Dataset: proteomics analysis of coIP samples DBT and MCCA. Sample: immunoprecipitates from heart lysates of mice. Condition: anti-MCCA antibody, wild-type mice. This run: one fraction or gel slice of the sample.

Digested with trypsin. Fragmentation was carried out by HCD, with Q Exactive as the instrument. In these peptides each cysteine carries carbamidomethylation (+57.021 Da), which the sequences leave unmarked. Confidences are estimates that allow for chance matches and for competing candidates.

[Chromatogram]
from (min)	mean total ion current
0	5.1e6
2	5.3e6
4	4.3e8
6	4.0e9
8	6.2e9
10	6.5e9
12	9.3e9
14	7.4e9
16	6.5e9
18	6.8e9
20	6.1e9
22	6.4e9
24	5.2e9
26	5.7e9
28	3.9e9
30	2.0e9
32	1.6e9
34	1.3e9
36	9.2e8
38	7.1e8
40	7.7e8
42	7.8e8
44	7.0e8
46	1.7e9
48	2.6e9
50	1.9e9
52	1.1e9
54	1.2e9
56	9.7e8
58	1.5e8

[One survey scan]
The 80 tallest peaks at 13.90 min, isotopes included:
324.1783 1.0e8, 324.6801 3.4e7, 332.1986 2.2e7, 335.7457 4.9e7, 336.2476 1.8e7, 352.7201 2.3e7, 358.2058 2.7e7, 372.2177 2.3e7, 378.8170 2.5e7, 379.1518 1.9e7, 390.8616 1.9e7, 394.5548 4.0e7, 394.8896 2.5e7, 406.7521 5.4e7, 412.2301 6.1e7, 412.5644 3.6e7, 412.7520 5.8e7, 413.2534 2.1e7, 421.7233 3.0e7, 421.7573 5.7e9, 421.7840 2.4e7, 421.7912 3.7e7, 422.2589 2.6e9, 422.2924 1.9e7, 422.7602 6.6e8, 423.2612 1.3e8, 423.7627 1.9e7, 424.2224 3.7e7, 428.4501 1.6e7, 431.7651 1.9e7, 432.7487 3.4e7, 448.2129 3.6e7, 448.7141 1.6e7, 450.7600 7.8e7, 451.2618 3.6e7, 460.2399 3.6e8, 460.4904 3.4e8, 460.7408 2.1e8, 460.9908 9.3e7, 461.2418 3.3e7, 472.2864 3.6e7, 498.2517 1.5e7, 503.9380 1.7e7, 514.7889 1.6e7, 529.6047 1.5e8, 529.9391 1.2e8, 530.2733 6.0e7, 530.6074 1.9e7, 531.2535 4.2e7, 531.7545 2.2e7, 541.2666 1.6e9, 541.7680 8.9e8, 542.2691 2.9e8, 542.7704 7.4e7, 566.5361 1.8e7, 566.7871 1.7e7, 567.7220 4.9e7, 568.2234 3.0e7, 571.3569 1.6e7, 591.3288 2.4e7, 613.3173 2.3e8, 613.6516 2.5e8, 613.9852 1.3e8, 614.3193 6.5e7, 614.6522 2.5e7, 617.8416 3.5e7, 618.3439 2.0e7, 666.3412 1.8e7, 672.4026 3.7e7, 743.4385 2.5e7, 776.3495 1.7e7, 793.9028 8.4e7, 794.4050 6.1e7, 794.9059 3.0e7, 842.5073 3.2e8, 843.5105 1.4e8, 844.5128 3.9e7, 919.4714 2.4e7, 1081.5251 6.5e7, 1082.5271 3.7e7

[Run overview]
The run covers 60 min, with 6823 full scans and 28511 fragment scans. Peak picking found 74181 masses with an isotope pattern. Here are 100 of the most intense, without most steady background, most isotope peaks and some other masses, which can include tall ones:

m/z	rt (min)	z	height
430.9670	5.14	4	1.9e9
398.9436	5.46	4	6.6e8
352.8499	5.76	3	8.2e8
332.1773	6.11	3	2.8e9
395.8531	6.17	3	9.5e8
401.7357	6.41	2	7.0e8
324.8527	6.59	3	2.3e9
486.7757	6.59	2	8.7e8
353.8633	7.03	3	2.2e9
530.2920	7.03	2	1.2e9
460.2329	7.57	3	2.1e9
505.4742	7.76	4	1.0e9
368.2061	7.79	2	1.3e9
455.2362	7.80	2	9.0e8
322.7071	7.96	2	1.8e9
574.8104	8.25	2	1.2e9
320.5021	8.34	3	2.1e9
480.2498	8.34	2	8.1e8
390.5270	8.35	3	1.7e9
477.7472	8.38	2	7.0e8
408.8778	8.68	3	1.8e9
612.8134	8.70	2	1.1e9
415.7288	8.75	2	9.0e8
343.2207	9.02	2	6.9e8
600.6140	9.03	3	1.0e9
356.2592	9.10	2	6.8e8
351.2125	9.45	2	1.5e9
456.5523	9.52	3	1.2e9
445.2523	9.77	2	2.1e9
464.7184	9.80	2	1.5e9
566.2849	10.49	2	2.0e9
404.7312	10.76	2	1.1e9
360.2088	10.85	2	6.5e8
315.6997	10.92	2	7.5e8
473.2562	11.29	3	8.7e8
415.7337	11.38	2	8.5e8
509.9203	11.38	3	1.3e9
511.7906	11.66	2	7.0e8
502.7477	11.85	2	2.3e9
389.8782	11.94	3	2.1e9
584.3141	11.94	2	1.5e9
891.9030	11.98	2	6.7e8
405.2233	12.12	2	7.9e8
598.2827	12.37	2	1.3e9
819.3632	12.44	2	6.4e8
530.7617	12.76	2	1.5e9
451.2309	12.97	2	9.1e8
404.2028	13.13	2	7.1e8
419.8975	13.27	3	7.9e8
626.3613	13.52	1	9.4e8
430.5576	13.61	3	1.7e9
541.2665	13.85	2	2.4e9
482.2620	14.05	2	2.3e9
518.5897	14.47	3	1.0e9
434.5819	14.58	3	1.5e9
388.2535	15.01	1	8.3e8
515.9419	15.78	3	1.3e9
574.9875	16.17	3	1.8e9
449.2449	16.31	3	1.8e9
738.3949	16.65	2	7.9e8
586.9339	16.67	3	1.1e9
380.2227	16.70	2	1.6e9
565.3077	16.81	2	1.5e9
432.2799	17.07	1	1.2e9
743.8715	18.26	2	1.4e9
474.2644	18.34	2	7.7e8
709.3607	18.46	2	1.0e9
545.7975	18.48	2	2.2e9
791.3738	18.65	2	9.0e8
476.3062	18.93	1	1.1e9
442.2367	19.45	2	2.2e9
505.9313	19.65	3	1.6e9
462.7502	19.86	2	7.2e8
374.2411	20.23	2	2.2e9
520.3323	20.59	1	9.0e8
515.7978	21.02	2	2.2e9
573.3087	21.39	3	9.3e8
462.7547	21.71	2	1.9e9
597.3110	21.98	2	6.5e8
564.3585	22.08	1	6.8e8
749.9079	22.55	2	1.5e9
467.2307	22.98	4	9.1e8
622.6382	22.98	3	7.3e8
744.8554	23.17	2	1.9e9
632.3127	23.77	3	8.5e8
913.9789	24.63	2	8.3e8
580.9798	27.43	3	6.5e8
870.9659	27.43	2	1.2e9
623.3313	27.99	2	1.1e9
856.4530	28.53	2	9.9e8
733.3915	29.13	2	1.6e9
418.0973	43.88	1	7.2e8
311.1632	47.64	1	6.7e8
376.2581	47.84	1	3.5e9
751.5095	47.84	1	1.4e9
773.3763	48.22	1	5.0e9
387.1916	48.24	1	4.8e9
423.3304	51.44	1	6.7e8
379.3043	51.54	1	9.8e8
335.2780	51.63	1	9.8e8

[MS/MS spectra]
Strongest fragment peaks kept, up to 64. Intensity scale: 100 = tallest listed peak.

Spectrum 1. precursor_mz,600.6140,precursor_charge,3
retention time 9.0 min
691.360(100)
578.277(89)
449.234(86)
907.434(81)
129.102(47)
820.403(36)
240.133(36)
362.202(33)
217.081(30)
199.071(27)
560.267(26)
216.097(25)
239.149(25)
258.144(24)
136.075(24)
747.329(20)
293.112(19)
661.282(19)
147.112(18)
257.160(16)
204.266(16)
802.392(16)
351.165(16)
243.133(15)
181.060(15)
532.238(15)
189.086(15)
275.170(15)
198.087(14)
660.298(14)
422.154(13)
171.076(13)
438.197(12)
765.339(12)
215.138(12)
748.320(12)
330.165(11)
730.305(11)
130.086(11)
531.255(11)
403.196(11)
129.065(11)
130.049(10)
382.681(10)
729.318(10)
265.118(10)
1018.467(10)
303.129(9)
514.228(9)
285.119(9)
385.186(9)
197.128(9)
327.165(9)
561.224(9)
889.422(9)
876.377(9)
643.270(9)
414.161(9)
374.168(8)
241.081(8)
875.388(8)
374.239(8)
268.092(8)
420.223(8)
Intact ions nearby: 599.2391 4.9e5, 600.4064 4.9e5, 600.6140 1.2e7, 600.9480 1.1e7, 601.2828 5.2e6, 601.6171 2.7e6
Match: QKYEESQSELESSQK
Estimated confidence: 99%
From: Myosin-6 (Myh6, Q02566) (or a close relative)
Labelled peaks:
691.360(100) = y6
578.277(89) = y5
449.234(86) = y4
907.434(81) = y8
129.102(47) = y1-18
820.403(36) = y7
240.133(36) = b2-17
362.202(33) = y3
217.081(30) = ES internal
199.071(27) = ES-18 internal
560.267(26) = y5-18
216.097(25) = SQ internal
239.149(25) = b2-18
258.144(24) = y2-17
136.075(24) = imm(Y)
747.329(20) = b6-18
293.112(19) = YE internal
661.282(19) = b5-17
147.112(18) = y1
257.160(16) = b2
204.266(16) = ?
802.392(16) = y7-18
351.165(16) = ?
243.133(15) = EL internal
181.060(15) = ?
532.238(15) = b4-17
189.086(15) = ES-28 internal
275.170(15) = y2
198.087(14) = SQ-18 internal
660.298(14) = b5-18
422.154(13) = YEE internal
171.076(13) = ?
438.197(12) = b7-18(2+)
765.339(12) = b6
215.138(12) = EL-28 internal
748.320(12) = b6-17
330.165(11) = SEL internal
730.305(11) = ?
130.086(11) = y1-17
531.255(11) = b4-18
403.196(11) = b3-17
129.065(11) = ?
130.049(10) = ?
382.681(10) = ?
729.318(10) = ?
265.118(10) = YE-28 internal
1018.467(10) = y9-17
303.129(9) = SQS internal
514.228(9) = ?
285.119(9) = SQS-18 internal
385.186(9) = ?
197.128(9) = ?
327.165(9) = ?
561.224(9) = ?
889.422(9) = y8-18
876.377(9) = b7-17
643.270(9) = ?
414.161(9) = ?
374.168(8) = b6-18(2+)
241.081(8) = ?
875.388(8) = b7-18
374.239(8) = ?
268.092(8) = ?
420.223(8) = b3

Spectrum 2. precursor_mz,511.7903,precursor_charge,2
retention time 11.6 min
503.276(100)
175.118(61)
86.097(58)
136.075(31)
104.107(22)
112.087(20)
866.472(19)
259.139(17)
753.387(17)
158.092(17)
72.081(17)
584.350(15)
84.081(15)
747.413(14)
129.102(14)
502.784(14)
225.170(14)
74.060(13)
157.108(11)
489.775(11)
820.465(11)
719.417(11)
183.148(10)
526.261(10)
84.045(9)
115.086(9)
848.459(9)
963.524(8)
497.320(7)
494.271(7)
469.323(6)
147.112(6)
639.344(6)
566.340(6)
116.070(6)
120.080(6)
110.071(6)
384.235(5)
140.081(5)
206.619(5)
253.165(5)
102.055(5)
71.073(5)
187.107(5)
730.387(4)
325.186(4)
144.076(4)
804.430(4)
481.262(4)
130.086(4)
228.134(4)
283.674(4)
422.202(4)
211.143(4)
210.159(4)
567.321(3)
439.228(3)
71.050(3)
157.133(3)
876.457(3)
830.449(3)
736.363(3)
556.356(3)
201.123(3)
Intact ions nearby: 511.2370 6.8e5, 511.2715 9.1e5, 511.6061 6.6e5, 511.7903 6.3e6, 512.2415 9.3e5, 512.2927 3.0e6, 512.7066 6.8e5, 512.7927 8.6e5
Match: RLNISYTR
Estimated confidence: 99%
From: Methylcrotonoyl-CoA carboxylase subunit alpha, mitochondrial (Mccc1, Q99MR8)
Labelled peaks:
503.276(100) = prec-17(2+)
175.118(61) = y1
86.097(58) = imm(L/I)
136.075(31) = imm(Y)
104.107(22) = ?
112.087(20) = imm(R-17)
866.472(19) = y7
259.139(17) = y2-17
753.387(17) = y6
158.092(17) = y1-17
72.081(17) = ?
584.350(15) = b5
84.081(15) = ?
747.413(14) = b6
129.102(14) = ?
502.784(14) = prec-18(2+)
225.170(14) = ?
74.060(13) = imm(T)
157.108(11) = y1-18
489.775(11) = ?
820.465(11) = a7
719.417(11) = a6
183.148(10) = ?
526.261(10) = y4
84.045(9) = ?
115.086(9) = ?
848.459(9) = b7
963.524(8) = ?
497.320(7) = b4
494.271(7) = ?
469.323(6) = a4
147.112(6) = ?
639.344(6) = y5
566.340(6) = b5-18
116.070(6) = ?
120.080(6) = ?
110.071(6) = ?
384.235(5) = b3
140.081(5) = ?
206.619(5) = ?
253.165(5) = b2-17
102.055(5) = ?
71.073(5) = ?
187.107(5) = ?
730.387(4) = b6-17
325.186(4) = ?
144.076(4) = ?
804.430(4) = ?
481.262(4) = ?
130.086(4) = ?
228.134(4) = LN internal
283.674(4) = b5-18(2+)
422.202(4) = y3-17
211.143(4) = ?
210.159(4) = ?
567.321(3) = b5-17
439.228(3) = y3
71.050(3) = ?
157.133(3) = ?
876.457(3) = ?
830.449(3) = b7-18
736.363(3) = y6-17
556.356(3) = a5
201.123(3) = IS internal

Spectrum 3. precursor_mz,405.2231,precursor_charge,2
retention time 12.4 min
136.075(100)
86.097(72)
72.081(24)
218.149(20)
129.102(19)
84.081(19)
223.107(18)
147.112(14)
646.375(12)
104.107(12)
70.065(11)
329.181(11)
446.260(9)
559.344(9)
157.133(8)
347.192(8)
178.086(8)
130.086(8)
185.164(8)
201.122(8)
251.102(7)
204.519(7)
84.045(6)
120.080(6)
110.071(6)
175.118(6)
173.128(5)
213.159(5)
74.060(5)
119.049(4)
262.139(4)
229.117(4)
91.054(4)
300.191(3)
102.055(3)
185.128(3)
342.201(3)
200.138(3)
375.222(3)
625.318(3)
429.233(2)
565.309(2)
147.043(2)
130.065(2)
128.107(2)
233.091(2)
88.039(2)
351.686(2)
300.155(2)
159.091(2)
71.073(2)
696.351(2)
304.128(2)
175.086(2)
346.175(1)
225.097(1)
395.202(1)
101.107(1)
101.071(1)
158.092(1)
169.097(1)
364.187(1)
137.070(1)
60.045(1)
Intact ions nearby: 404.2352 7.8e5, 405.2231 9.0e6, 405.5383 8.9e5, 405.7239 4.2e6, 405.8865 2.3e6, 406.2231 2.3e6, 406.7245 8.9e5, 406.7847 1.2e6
Match: YSLVEAK
Estimated confidence: 99%
From: Desmoplakin (Dsp, E9Q557)
Labelled peaks:
136.075(100) = imm(Y)
86.097(72) = imm(L/I)
72.081(24) = imm(V)
218.149(20) = y2
129.102(19) = y1-18
84.081(19) = imm(K-17)
223.107(18) = a2
147.112(14) = y1
646.375(12) = y6
104.107(12) = ?
70.065(11) = ?
329.181(11) = y3-18
446.260(9) = y4
559.344(9) = y5
157.133(8) = ?
347.192(8) = y3
178.086(8) = ?
130.086(8) = y1-17
185.164(8) = LV-28 internal
201.122(8) = y2-17
251.102(7) = b2
204.519(7) = ?
84.045(6) = imm(E-18)
120.080(6) = ?
110.071(6) = ?
175.118(6) = ?
173.128(5) = ?
213.159(5) = LV internal
74.060(5) = ?
119.049(4) = ?
262.139(4) = ?
229.117(4) = VE internal
91.054(4) = ?
300.191(3) = SLV internal
102.055(3) = imm(E)
185.128(3) = ?
342.201(3) = LVE internal
200.138(3) = y2-18
375.222(3) = ?
625.318(3) = ?
429.233(2) = y4-17
565.309(2) = ?
147.043(2) = ?
130.065(2) = ?
128.107(2) = ?
233.091(2) = b2-18
88.039(2) = ?
351.686(2) = ?
300.155(2) = VEA internal
159.091(2) = ?
71.073(2) = ?
696.351(2) = ?
304.128(2) = ?
175.086(2) = ?
346.175(1) = b3-18
225.097(1) = ?
395.202(1) = ?
101.107(1) = imm(K)
101.071(1) = ?
158.092(1) = ?
169.097(1) = ?
364.187(1) = b3
137.070(1) = ?
60.045(1) = imm(S)

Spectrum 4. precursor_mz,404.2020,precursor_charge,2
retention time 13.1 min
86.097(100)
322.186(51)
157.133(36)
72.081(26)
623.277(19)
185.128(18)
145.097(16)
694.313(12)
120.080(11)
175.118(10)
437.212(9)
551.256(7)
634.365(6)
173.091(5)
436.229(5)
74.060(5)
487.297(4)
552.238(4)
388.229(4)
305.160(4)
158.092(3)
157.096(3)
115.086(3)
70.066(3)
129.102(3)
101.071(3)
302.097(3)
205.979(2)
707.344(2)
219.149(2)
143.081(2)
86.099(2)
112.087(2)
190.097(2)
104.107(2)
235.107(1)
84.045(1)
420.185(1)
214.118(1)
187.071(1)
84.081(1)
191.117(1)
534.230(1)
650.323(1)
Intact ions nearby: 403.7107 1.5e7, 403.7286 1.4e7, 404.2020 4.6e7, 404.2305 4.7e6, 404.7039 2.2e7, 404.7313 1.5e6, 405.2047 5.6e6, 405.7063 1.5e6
Match: LAADDFR
Estimated confidence: 99%
From: Keratin, type I cytoskeletal 10 (KRT10, P13645, Homo sapiens) (or a close relative), a common contaminant
Labelled peaks:
86.097(100) = imm(L/I)
322.186(51) = y2
157.133(36) = a2
72.081(26) = ?
623.277(19) = y5
185.128(18) = b2
145.097(16) = ?
694.313(12) = y6
120.080(11) = imm(F)
175.118(10) = y1
437.212(9) = y3
551.256(7) = ?
634.365(6) = ?
173.091(5) = ?
436.229(5) = ?
74.060(5) = ?
487.297(4) = ?
552.238(4) = y4
388.229(4) = ?
305.160(4) = y2-17
158.092(3) = y1-17
157.096(3) = ?
115.086(3) = AA-28 internal
70.066(3) = ?
129.102(3) = ?
101.071(3) = ?
302.097(3) = ADD internal
205.979(2) = ?
707.344(2) = ?
219.149(2) = ?
143.081(2) = AA internal
86.099(2) = ?
112.087(2) = imm(R-17)
190.097(2) = ?
104.107(2) = ?
235.107(1) = ?
84.045(1) = ?
420.185(1) = y3-17
214.118(1) = ?
187.071(1) = AD internal
84.081(1) = ?
191.117(1) = ?
534.230(1) = y4-18
650.323(1) = ?

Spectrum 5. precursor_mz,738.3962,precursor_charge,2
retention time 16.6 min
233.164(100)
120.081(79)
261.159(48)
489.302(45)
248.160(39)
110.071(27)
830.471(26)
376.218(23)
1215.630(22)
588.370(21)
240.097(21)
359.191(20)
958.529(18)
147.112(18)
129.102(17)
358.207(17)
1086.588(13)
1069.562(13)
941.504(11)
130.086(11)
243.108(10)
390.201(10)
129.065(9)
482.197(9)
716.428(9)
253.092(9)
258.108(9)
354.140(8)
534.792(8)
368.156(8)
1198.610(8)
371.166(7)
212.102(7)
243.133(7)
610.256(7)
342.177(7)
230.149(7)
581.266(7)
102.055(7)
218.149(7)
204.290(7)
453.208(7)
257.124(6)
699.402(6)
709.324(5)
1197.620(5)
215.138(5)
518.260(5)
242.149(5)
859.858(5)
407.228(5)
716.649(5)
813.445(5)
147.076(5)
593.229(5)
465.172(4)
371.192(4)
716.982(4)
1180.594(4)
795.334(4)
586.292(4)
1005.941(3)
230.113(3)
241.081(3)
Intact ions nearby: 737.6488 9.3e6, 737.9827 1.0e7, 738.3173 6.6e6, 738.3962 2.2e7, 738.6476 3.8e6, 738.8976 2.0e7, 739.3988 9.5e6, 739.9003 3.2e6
Match: FLEQQNQVLQTK
Estimated confidence: 99%
From: Keratin, type II cytoskeletal 1 (KRT1, P04264, Homo sapiens) (or a close relative), a common contaminant
Labelled peaks:
233.164(100) = a2
120.081(79) = imm(F)
261.159(48) = b2
489.302(45) = y4
248.160(39) = y2
110.071(27) = ?
830.471(26) = y7
376.218(23) = y3
1215.630(22) = y10
588.370(21) = y5
240.097(21) = EQ-18 internal
359.191(20) = y3-17
958.529(18) = y8
147.112(18) = y1
129.102(17) = y1-18
358.207(17) = y3-18
1086.588(13) = y9
1069.562(13) = y9-17
941.504(11) = y8-17
130.086(11) = y1-17
243.108(10) = QN internal
390.201(10) = b3
129.065(9) = ?
482.197(9) = ?
716.428(9) = y6
253.092(9) = ?
258.108(9) = EQ internal
354.140(8) = ?
534.792(8) = y9-18(2+)
368.156(8) = ?
1198.610(8) = y10-17
371.166(7) = QQN internal
212.102(7) = QT-18 internal
243.133(7) = LE internal
610.256(7) = ?
342.177(7) = NQV internal
230.149(7) = y2-18
581.266(7) = ?
102.055(7) = imm(E)
218.149(7) = ?
204.290(7) = ?
453.208(7) = ?
257.124(6) = QQ internal
699.402(6) = y6-17
709.324(5) = ?
1197.620(5) = y10-18
215.138(5) = LE-28 internal
518.260(5) = b4
242.149(5) = LQ internal
859.858(5) = ?
407.228(5) = y7-17(2+)
716.649(5) = ?
813.445(5) = y7-17
147.076(5) = ?
593.229(5) = ?
465.172(4) = ?
371.192(4) = LEQ internal
716.982(4) = ?
1180.594(4) = ?
795.334(4) = ?
586.292(4) = ?
1005.941(3) = ?
230.113(3) = QT internal
241.081(3) = ?

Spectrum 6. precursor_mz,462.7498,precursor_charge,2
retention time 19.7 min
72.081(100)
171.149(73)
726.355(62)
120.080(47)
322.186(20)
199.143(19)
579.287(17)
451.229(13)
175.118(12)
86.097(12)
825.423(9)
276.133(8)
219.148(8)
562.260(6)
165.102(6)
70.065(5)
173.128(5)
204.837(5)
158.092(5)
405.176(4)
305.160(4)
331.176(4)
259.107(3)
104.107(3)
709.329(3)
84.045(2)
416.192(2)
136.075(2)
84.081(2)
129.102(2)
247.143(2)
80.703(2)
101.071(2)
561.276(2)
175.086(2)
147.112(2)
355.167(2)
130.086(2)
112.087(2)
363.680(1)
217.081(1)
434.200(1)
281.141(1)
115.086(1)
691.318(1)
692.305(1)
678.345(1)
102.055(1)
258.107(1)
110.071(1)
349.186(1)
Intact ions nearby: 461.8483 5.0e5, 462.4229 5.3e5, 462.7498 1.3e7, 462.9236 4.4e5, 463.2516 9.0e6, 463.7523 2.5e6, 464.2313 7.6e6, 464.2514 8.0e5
Match: VVFQEFR
Estimated confidence: 99%
From: Myosin-9 (Myh9, Q8VDD5)
Labelled peaks:
72.081(100) = imm(V)
171.149(73) = a2
726.355(62) = y5
120.080(47) = imm(F)
322.186(20) = y2
199.143(19) = b2
579.287(17) = y4
451.229(13) = y3
175.118(12) = y1
86.097(12) = ?
825.423(9) = y6
276.133(8) = FQ internal
219.148(8) = VF-28 internal
562.260(6) = y4-17
165.102(6) = ?
70.065(5) = ?
173.128(5) = ?
204.837(5) = ?
158.092(5) = y1-17
405.176(4) = FQE internal
305.160(4) = y2-17
331.176(4) = ?
259.107(3) = ?
104.107(3) = ?
709.329(3) = y5-17
84.045(2) = imm(E-18)
416.192(2) = ?
136.075(2) = ?
84.081(2) = ?
129.102(2) = ?
247.143(2) = VF internal
80.703(2) = ?
101.071(2) = imm(Q)
561.276(2) = y4-18
175.086(2) = ?
147.112(2) = ?
355.167(2) = y5-17(2+)
130.086(2) = ?
112.087(2) = imm(R-17)
363.680(1) = y5(2+)
217.081(1) = ?
434.200(1) = y3-17
281.141(1) = y4-18(2+)
115.086(1) = ?
691.318(1) = ?
692.305(1) = ?
678.345(1) = ?
102.055(1) = imm(E)
258.107(1) = QE internal
110.071(1) = ?
349.186(1) = ?

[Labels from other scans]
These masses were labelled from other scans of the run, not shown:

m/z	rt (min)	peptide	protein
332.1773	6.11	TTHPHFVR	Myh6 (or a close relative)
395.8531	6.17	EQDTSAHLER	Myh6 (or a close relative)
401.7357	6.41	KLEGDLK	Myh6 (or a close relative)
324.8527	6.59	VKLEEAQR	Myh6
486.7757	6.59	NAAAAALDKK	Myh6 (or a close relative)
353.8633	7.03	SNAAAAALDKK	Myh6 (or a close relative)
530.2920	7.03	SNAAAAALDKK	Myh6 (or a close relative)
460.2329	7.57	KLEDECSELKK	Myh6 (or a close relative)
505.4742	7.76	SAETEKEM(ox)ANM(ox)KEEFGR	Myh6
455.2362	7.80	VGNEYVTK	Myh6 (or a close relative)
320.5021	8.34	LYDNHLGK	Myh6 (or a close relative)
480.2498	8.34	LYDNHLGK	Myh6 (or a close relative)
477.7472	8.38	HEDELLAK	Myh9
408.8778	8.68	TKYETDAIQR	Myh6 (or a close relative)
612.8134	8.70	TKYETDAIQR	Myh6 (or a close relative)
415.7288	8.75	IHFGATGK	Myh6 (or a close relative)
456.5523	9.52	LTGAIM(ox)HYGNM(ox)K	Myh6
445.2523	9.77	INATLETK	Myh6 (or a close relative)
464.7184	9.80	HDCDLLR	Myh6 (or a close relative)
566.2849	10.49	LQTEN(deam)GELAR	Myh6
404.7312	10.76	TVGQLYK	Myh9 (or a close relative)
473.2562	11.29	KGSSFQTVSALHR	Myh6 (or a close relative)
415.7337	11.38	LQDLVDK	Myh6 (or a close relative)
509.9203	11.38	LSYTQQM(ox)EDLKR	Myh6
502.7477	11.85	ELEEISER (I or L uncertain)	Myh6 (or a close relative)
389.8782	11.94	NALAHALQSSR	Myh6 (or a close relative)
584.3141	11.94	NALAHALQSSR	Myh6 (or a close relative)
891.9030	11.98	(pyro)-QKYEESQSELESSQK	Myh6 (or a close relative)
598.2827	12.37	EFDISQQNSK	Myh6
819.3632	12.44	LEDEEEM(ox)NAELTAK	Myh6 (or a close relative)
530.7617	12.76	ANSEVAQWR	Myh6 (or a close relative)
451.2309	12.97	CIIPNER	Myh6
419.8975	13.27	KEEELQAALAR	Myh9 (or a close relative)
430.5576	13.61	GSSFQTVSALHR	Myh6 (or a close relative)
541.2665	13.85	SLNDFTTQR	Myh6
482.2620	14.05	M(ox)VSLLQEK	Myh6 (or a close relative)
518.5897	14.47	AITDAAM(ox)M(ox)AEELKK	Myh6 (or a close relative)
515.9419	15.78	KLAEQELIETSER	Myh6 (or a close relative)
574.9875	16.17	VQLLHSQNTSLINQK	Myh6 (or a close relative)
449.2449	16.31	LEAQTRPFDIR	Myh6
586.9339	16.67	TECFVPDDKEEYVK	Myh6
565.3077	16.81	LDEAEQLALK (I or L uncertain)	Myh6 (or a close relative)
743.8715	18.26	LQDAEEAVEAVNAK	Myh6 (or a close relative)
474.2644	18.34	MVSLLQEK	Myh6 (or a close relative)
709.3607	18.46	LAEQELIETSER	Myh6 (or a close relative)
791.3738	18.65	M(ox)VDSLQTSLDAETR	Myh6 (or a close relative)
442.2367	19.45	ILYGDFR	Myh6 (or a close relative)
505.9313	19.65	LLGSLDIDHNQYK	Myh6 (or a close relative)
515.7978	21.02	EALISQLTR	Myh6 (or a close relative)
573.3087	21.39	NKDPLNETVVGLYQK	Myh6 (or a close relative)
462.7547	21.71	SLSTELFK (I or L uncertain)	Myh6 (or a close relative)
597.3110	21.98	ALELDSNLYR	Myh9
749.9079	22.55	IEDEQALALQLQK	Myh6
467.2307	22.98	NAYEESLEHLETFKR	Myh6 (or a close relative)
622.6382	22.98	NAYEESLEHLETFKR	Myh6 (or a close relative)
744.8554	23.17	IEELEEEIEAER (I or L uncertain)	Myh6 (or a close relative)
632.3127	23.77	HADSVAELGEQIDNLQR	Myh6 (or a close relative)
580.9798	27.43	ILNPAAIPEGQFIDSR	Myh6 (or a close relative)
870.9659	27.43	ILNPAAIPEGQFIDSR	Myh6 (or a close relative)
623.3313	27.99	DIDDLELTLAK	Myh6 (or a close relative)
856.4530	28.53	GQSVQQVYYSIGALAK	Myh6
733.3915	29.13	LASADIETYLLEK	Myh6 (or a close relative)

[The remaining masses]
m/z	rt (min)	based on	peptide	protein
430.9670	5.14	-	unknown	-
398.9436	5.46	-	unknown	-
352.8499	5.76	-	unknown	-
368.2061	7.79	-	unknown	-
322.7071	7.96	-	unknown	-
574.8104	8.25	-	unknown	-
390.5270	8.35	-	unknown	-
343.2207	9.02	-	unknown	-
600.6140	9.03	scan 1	QKYEESQSELESSQK	Myh6 (or a close relative)
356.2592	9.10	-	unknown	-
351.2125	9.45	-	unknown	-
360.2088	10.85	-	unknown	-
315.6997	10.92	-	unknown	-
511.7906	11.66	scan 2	RLNISYTR	Mccc1
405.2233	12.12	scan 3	YSLVEAK	Dsp
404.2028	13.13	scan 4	LAADDFR	KRT10 of Homo sapiens (or a close relative), a contaminant
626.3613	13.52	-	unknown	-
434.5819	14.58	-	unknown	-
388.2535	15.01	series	probably a PEG-type polymer or detergent, one of a series with steps of C2H4O	-
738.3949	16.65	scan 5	FLEQQNQVLQTK	KRT1 of Homo sapiens (or a close relative), a contaminant
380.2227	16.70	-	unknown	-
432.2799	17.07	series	probably a PEG-type polymer or detergent, one of a series with steps of C2H4O	-
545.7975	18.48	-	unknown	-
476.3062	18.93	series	probably a PEG-type polymer or detergent, one of a series with steps of C2H4O	-
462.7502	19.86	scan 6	VVFQEFR	Myh9
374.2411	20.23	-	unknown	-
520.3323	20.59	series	probably a PEG-type polymer or detergent, one of a series with steps of C2H4O	-
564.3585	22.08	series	probably a PEG-type polymer or detergent, one of a series with steps of C2H4O	-
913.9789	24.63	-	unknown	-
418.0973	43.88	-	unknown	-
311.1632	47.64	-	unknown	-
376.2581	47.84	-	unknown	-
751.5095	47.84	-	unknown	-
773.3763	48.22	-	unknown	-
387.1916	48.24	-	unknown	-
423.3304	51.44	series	probably a PEG-type polymer or detergent, one of a series with steps of C2H4O	-
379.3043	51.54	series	probably a PEG-type polymer or detergent, one of a series with steps of C2H4O	-
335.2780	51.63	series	probably a PEG-type polymer or detergent, one of a series with steps of C2H4O	-

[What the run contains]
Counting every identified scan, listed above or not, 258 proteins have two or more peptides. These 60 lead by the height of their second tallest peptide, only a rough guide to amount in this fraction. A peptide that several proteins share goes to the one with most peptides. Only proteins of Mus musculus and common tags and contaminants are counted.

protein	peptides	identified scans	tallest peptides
Myosin-6 (Myh6, Q02566)	327	1937	2.8e9 2.4e9 2.3e9
Myosin-9 (Myh9, Q8VDD5)	204	835	1.1e9 7.9e8 7.2e8
Keratin, type II cytoskeletal 1 (KRT1, P04264, Homo sapiens), a common contaminant	47	151	8.3e8 7.9e8 5.9e8
Methylcrotonoyl-CoA carboxylase subunit alpha, mitochondrial (Mccc1, Q99MR8)	51	241	7.0e8 6.1e8 5.4e8
Keratin, type I cytoskeletal 10 (KRT10, P13645, Homo sapiens), a common contaminant	40	118	7.1e8 5.8e8 5.7e8
Myosin-11 (Myh11, O08638)	139	384	7.5e8 4.9e8 4.3e8
ADP/ATP translocase 1 (Slc25a4, P48962)	24	52	4.7e8 4.1e8 2.3e8
ATP synthase F(1) complex subunit alpha, mitochondrial (Atp5f1a, Q03265)	30	61	2.7e8 2.7e8 2.4e8
Albumin (ALB, P02769, Bos taurus), a common contaminant	44	87	3.3e8 2.5e8 2.2e8
Keratin, type II cytoskeletal 2 epidermal (KRT2, P35908, Homo sapiens), a common contaminant	37	73	3.7e8 2.4e8 2.3e8
Sarcoplasmic/endoplasmic reticulum calcium ATPase 2 (Atp2a2, O55143)	51	134	2.2e8 2.0e8 1.8e8
Collagen alpha-3(VI) chain (Col6a3, E9PWQ3)	103	203	1.8e8 1.7e8 1.6e8
ATP-dependent RNA helicase A (Dhx9, O70133)	59	134	2.2e8 1.6e8 1.5e8
Collagen alpha-1(VI) chain (Col6a1, Q04857)	27	54	1.7e8 1.5e8 1.3e8
Keratin, type I cytoskeletal 9 (KRT9, P35527, Homo sapiens), a common contaminant	29	71	5.7e8 1.4e8 1.4e8
Spectrin beta chain, non-erythrocytic 1 (Sptbn1, Q62261)	114	180	1.2e8 1.2e8 9.5e7
Desmin (Des, P31001)	34	55	1.3e8 1.2e8 1.0e8
Methylcrotonoyl-CoA carboxylase beta chain, mitochondrial (Mccc2, Q3ULD5)	25	49	1.2e8 1.2e8 6.2e7
Trypsin (P00761, Sus scrofa), a common contaminant	10	29	5.9e9 1.2e8 4.8e7
Albumin (ALB, P02768, Homo sapiens), a common contaminant	7	9	6.0e8 1.1e8 5.7e6
Collagen alpha-2(VI) chain (Col6a2, Q02788)	23	45	1.1e8 9.7e7 9.6e7
Immunoglobulin heavy constant gamma 2A (Ighg2a, P01865) (or a close relative)	13	35	1.2e8 9.6e7 4.3e7
Nidogen-1 (Nid1, P10493)	40	69	1.1e8 9.1e7 5.7e7
Glycogen debranching enzyme (Agl, F8VPN4)	75	124	1.2e8 7.6e7 7.5e7
Myomesin 2 (Myom2, Q14BI5)	69	109	8.0e7 7.4e7 6.5e7
Actin, alpha cardiac muscle 1 (Actc1, P68033) (or a close relative)	18	28	1.4e8 7.4e7 7.0e7
Trifunctional enzyme subunit alpha, mitochondrial (Hadha, Q8BMS1)	28	41	7.7e7 7.2e7 5.2e7
Laminin subunit beta-2 (Lamb2, Q61292)	50	77	7.7e7 7.1e7 4.8e7
Keratin, type I cytoskeletal 14 (KRT14, P02533, Homo sapiens), a common contaminant	25	34	7.6e7 6.7e7 5.5e7
Myomesin-1 (Myom1, Q62234)	75	112	8.6e7 6.4e7 6.0e7
Keratin, type II cytoskeletal 5 (KRT5, P13647, Homo sapiens), a common contaminant	26	32	6.1e7 6.0e7 4.7e7
3-ketoacyl-CoA thiolase, mitochondrial (Acaa2, Q8BWT1)	15	28	6.3e7 6.0e7 5.4e7
ATP synthase F(1) complex catalytic subunit beta, mitochondrial (Atp5f1b, P56480)	22	39	6.4e7 5.8e7 5.4e7
Laminin subunit gamma-1 (Lamc1, P02468)	40	60	8.3e7 5.7e7 4.9e7
Glyceraldehyde-3-phosphate dehydrogenase (Gapdh, P16858)	11	20	7.1e7 5.6e7 5.5e7
Myosin-binding protein C, cardiac-type (Mybpc3, O70468)	51	76	6.1e7 5.0e7 4.6e7
Myosin-10 (Myh10, Q61879)	77	122	5.8e7 4.8e7 4.1e7
Vinculin (Vcl, Q64727)	52	71	6.9e7 4.6e7 4.4e7
Sarcalumenin (Srl, Q7TQ48)	20	32	6.7e7 4.5e7 2.6e7
Nebulette (Nebl, B7ZCI2)	40	58	5.0e7 4.2e7 3.7e7
Titin (Ttn, A2ASS6)	538	601	4.8e7 4.0e7 3.7e7
Isocitrate dehydrogenase [NADP], mitochondrial (Idh2, P54071)	21	30	5.7e7 3.8e7 3.2e7
Alpha-1-antiproteinase (SERPINA1, P34955, Bos taurus), a common contaminant	13	16	1.1e8 3.8e7 2.8e7
Solute carrier family 25 member 3 (Slc25a3, Q8VEM8)	12	15	4.6e7 3.8e7 2.4e7
von Willebrand factor A domain-containing protein 8 (Vwa8, Q8CC88)	55	65	8.9e7 3.7e7 3.1e7
Alpha-2-macroglobulin (A2M, Q7SIH1, Bos taurus), a common contaminant	42	56	4.4e7 3.7e7 3.6e7
Glycogen phosphorylase, muscle form (Pygm, Q9WUB3)	26	32	4.6e7 3.6e7 1.4e7
Heterogeneous nuclear ribonucleoprotein U (Hnrnpu, Q8VEK3)	15	18	4.6e7 3.6e7 3.6e7
Fibronectin (Fn1, P11276)	49	59	4.1e7 3.3e7 2.7e7
Laminin subunit beta-1 (Lamb1, P02469)	40	57	4.1e7 3.2e7 3.1e7
Medium-chain specific acyl-CoA dehydrogenase, mitochondrial (Acadm, P45952)	9	10	4.0e7 3.2e7 2.2e7
Basement membrane-specific heparan sulfate proteoglycan core protein (Hspg2, Q05793)	52	64	5.8e7 3.0e7 2.8e7
Elongation factor Tu, mitochondrial (Tufm, Q8BFR5)	15	18	4.6e7 2.9e7 2.9e7
ATP synthase F(1) complex subunit gamma, mitochondrial (Atp5f1c, Q91VR2)	8	12	4.6e7 2.8e7 2.3e7
Ubiquitin-ribosomal protein eS31 fusion protein (Rps27a, P62983) (or a close relative)	4	6	2.8e7 2.6e7 1.6e7
Keratin, type II cytoskeletal 6A (KRT6A, P02538, Homo sapiens), a common contaminant	13	15	2.7e7 2.5e7 2.2e7
Unconventional myosin-Ic (Myo1c, Q9WTI7)	27	32	2.6e7 2.4e7 1.6e7
Nidogen-2 (Nid2, O88322)	17	20	2.4e7 2.4e7 2.2e7
Laminin subunit alpha-2 (Lama2, Q60675)	33	38	2.3e7 2.3e7 2.1e7
Carnitine O-palmitoyltransferase 1, muscle isoform (Cpt1b, Q924X2)	18	28	3.3e7 2.3e7 2.0e7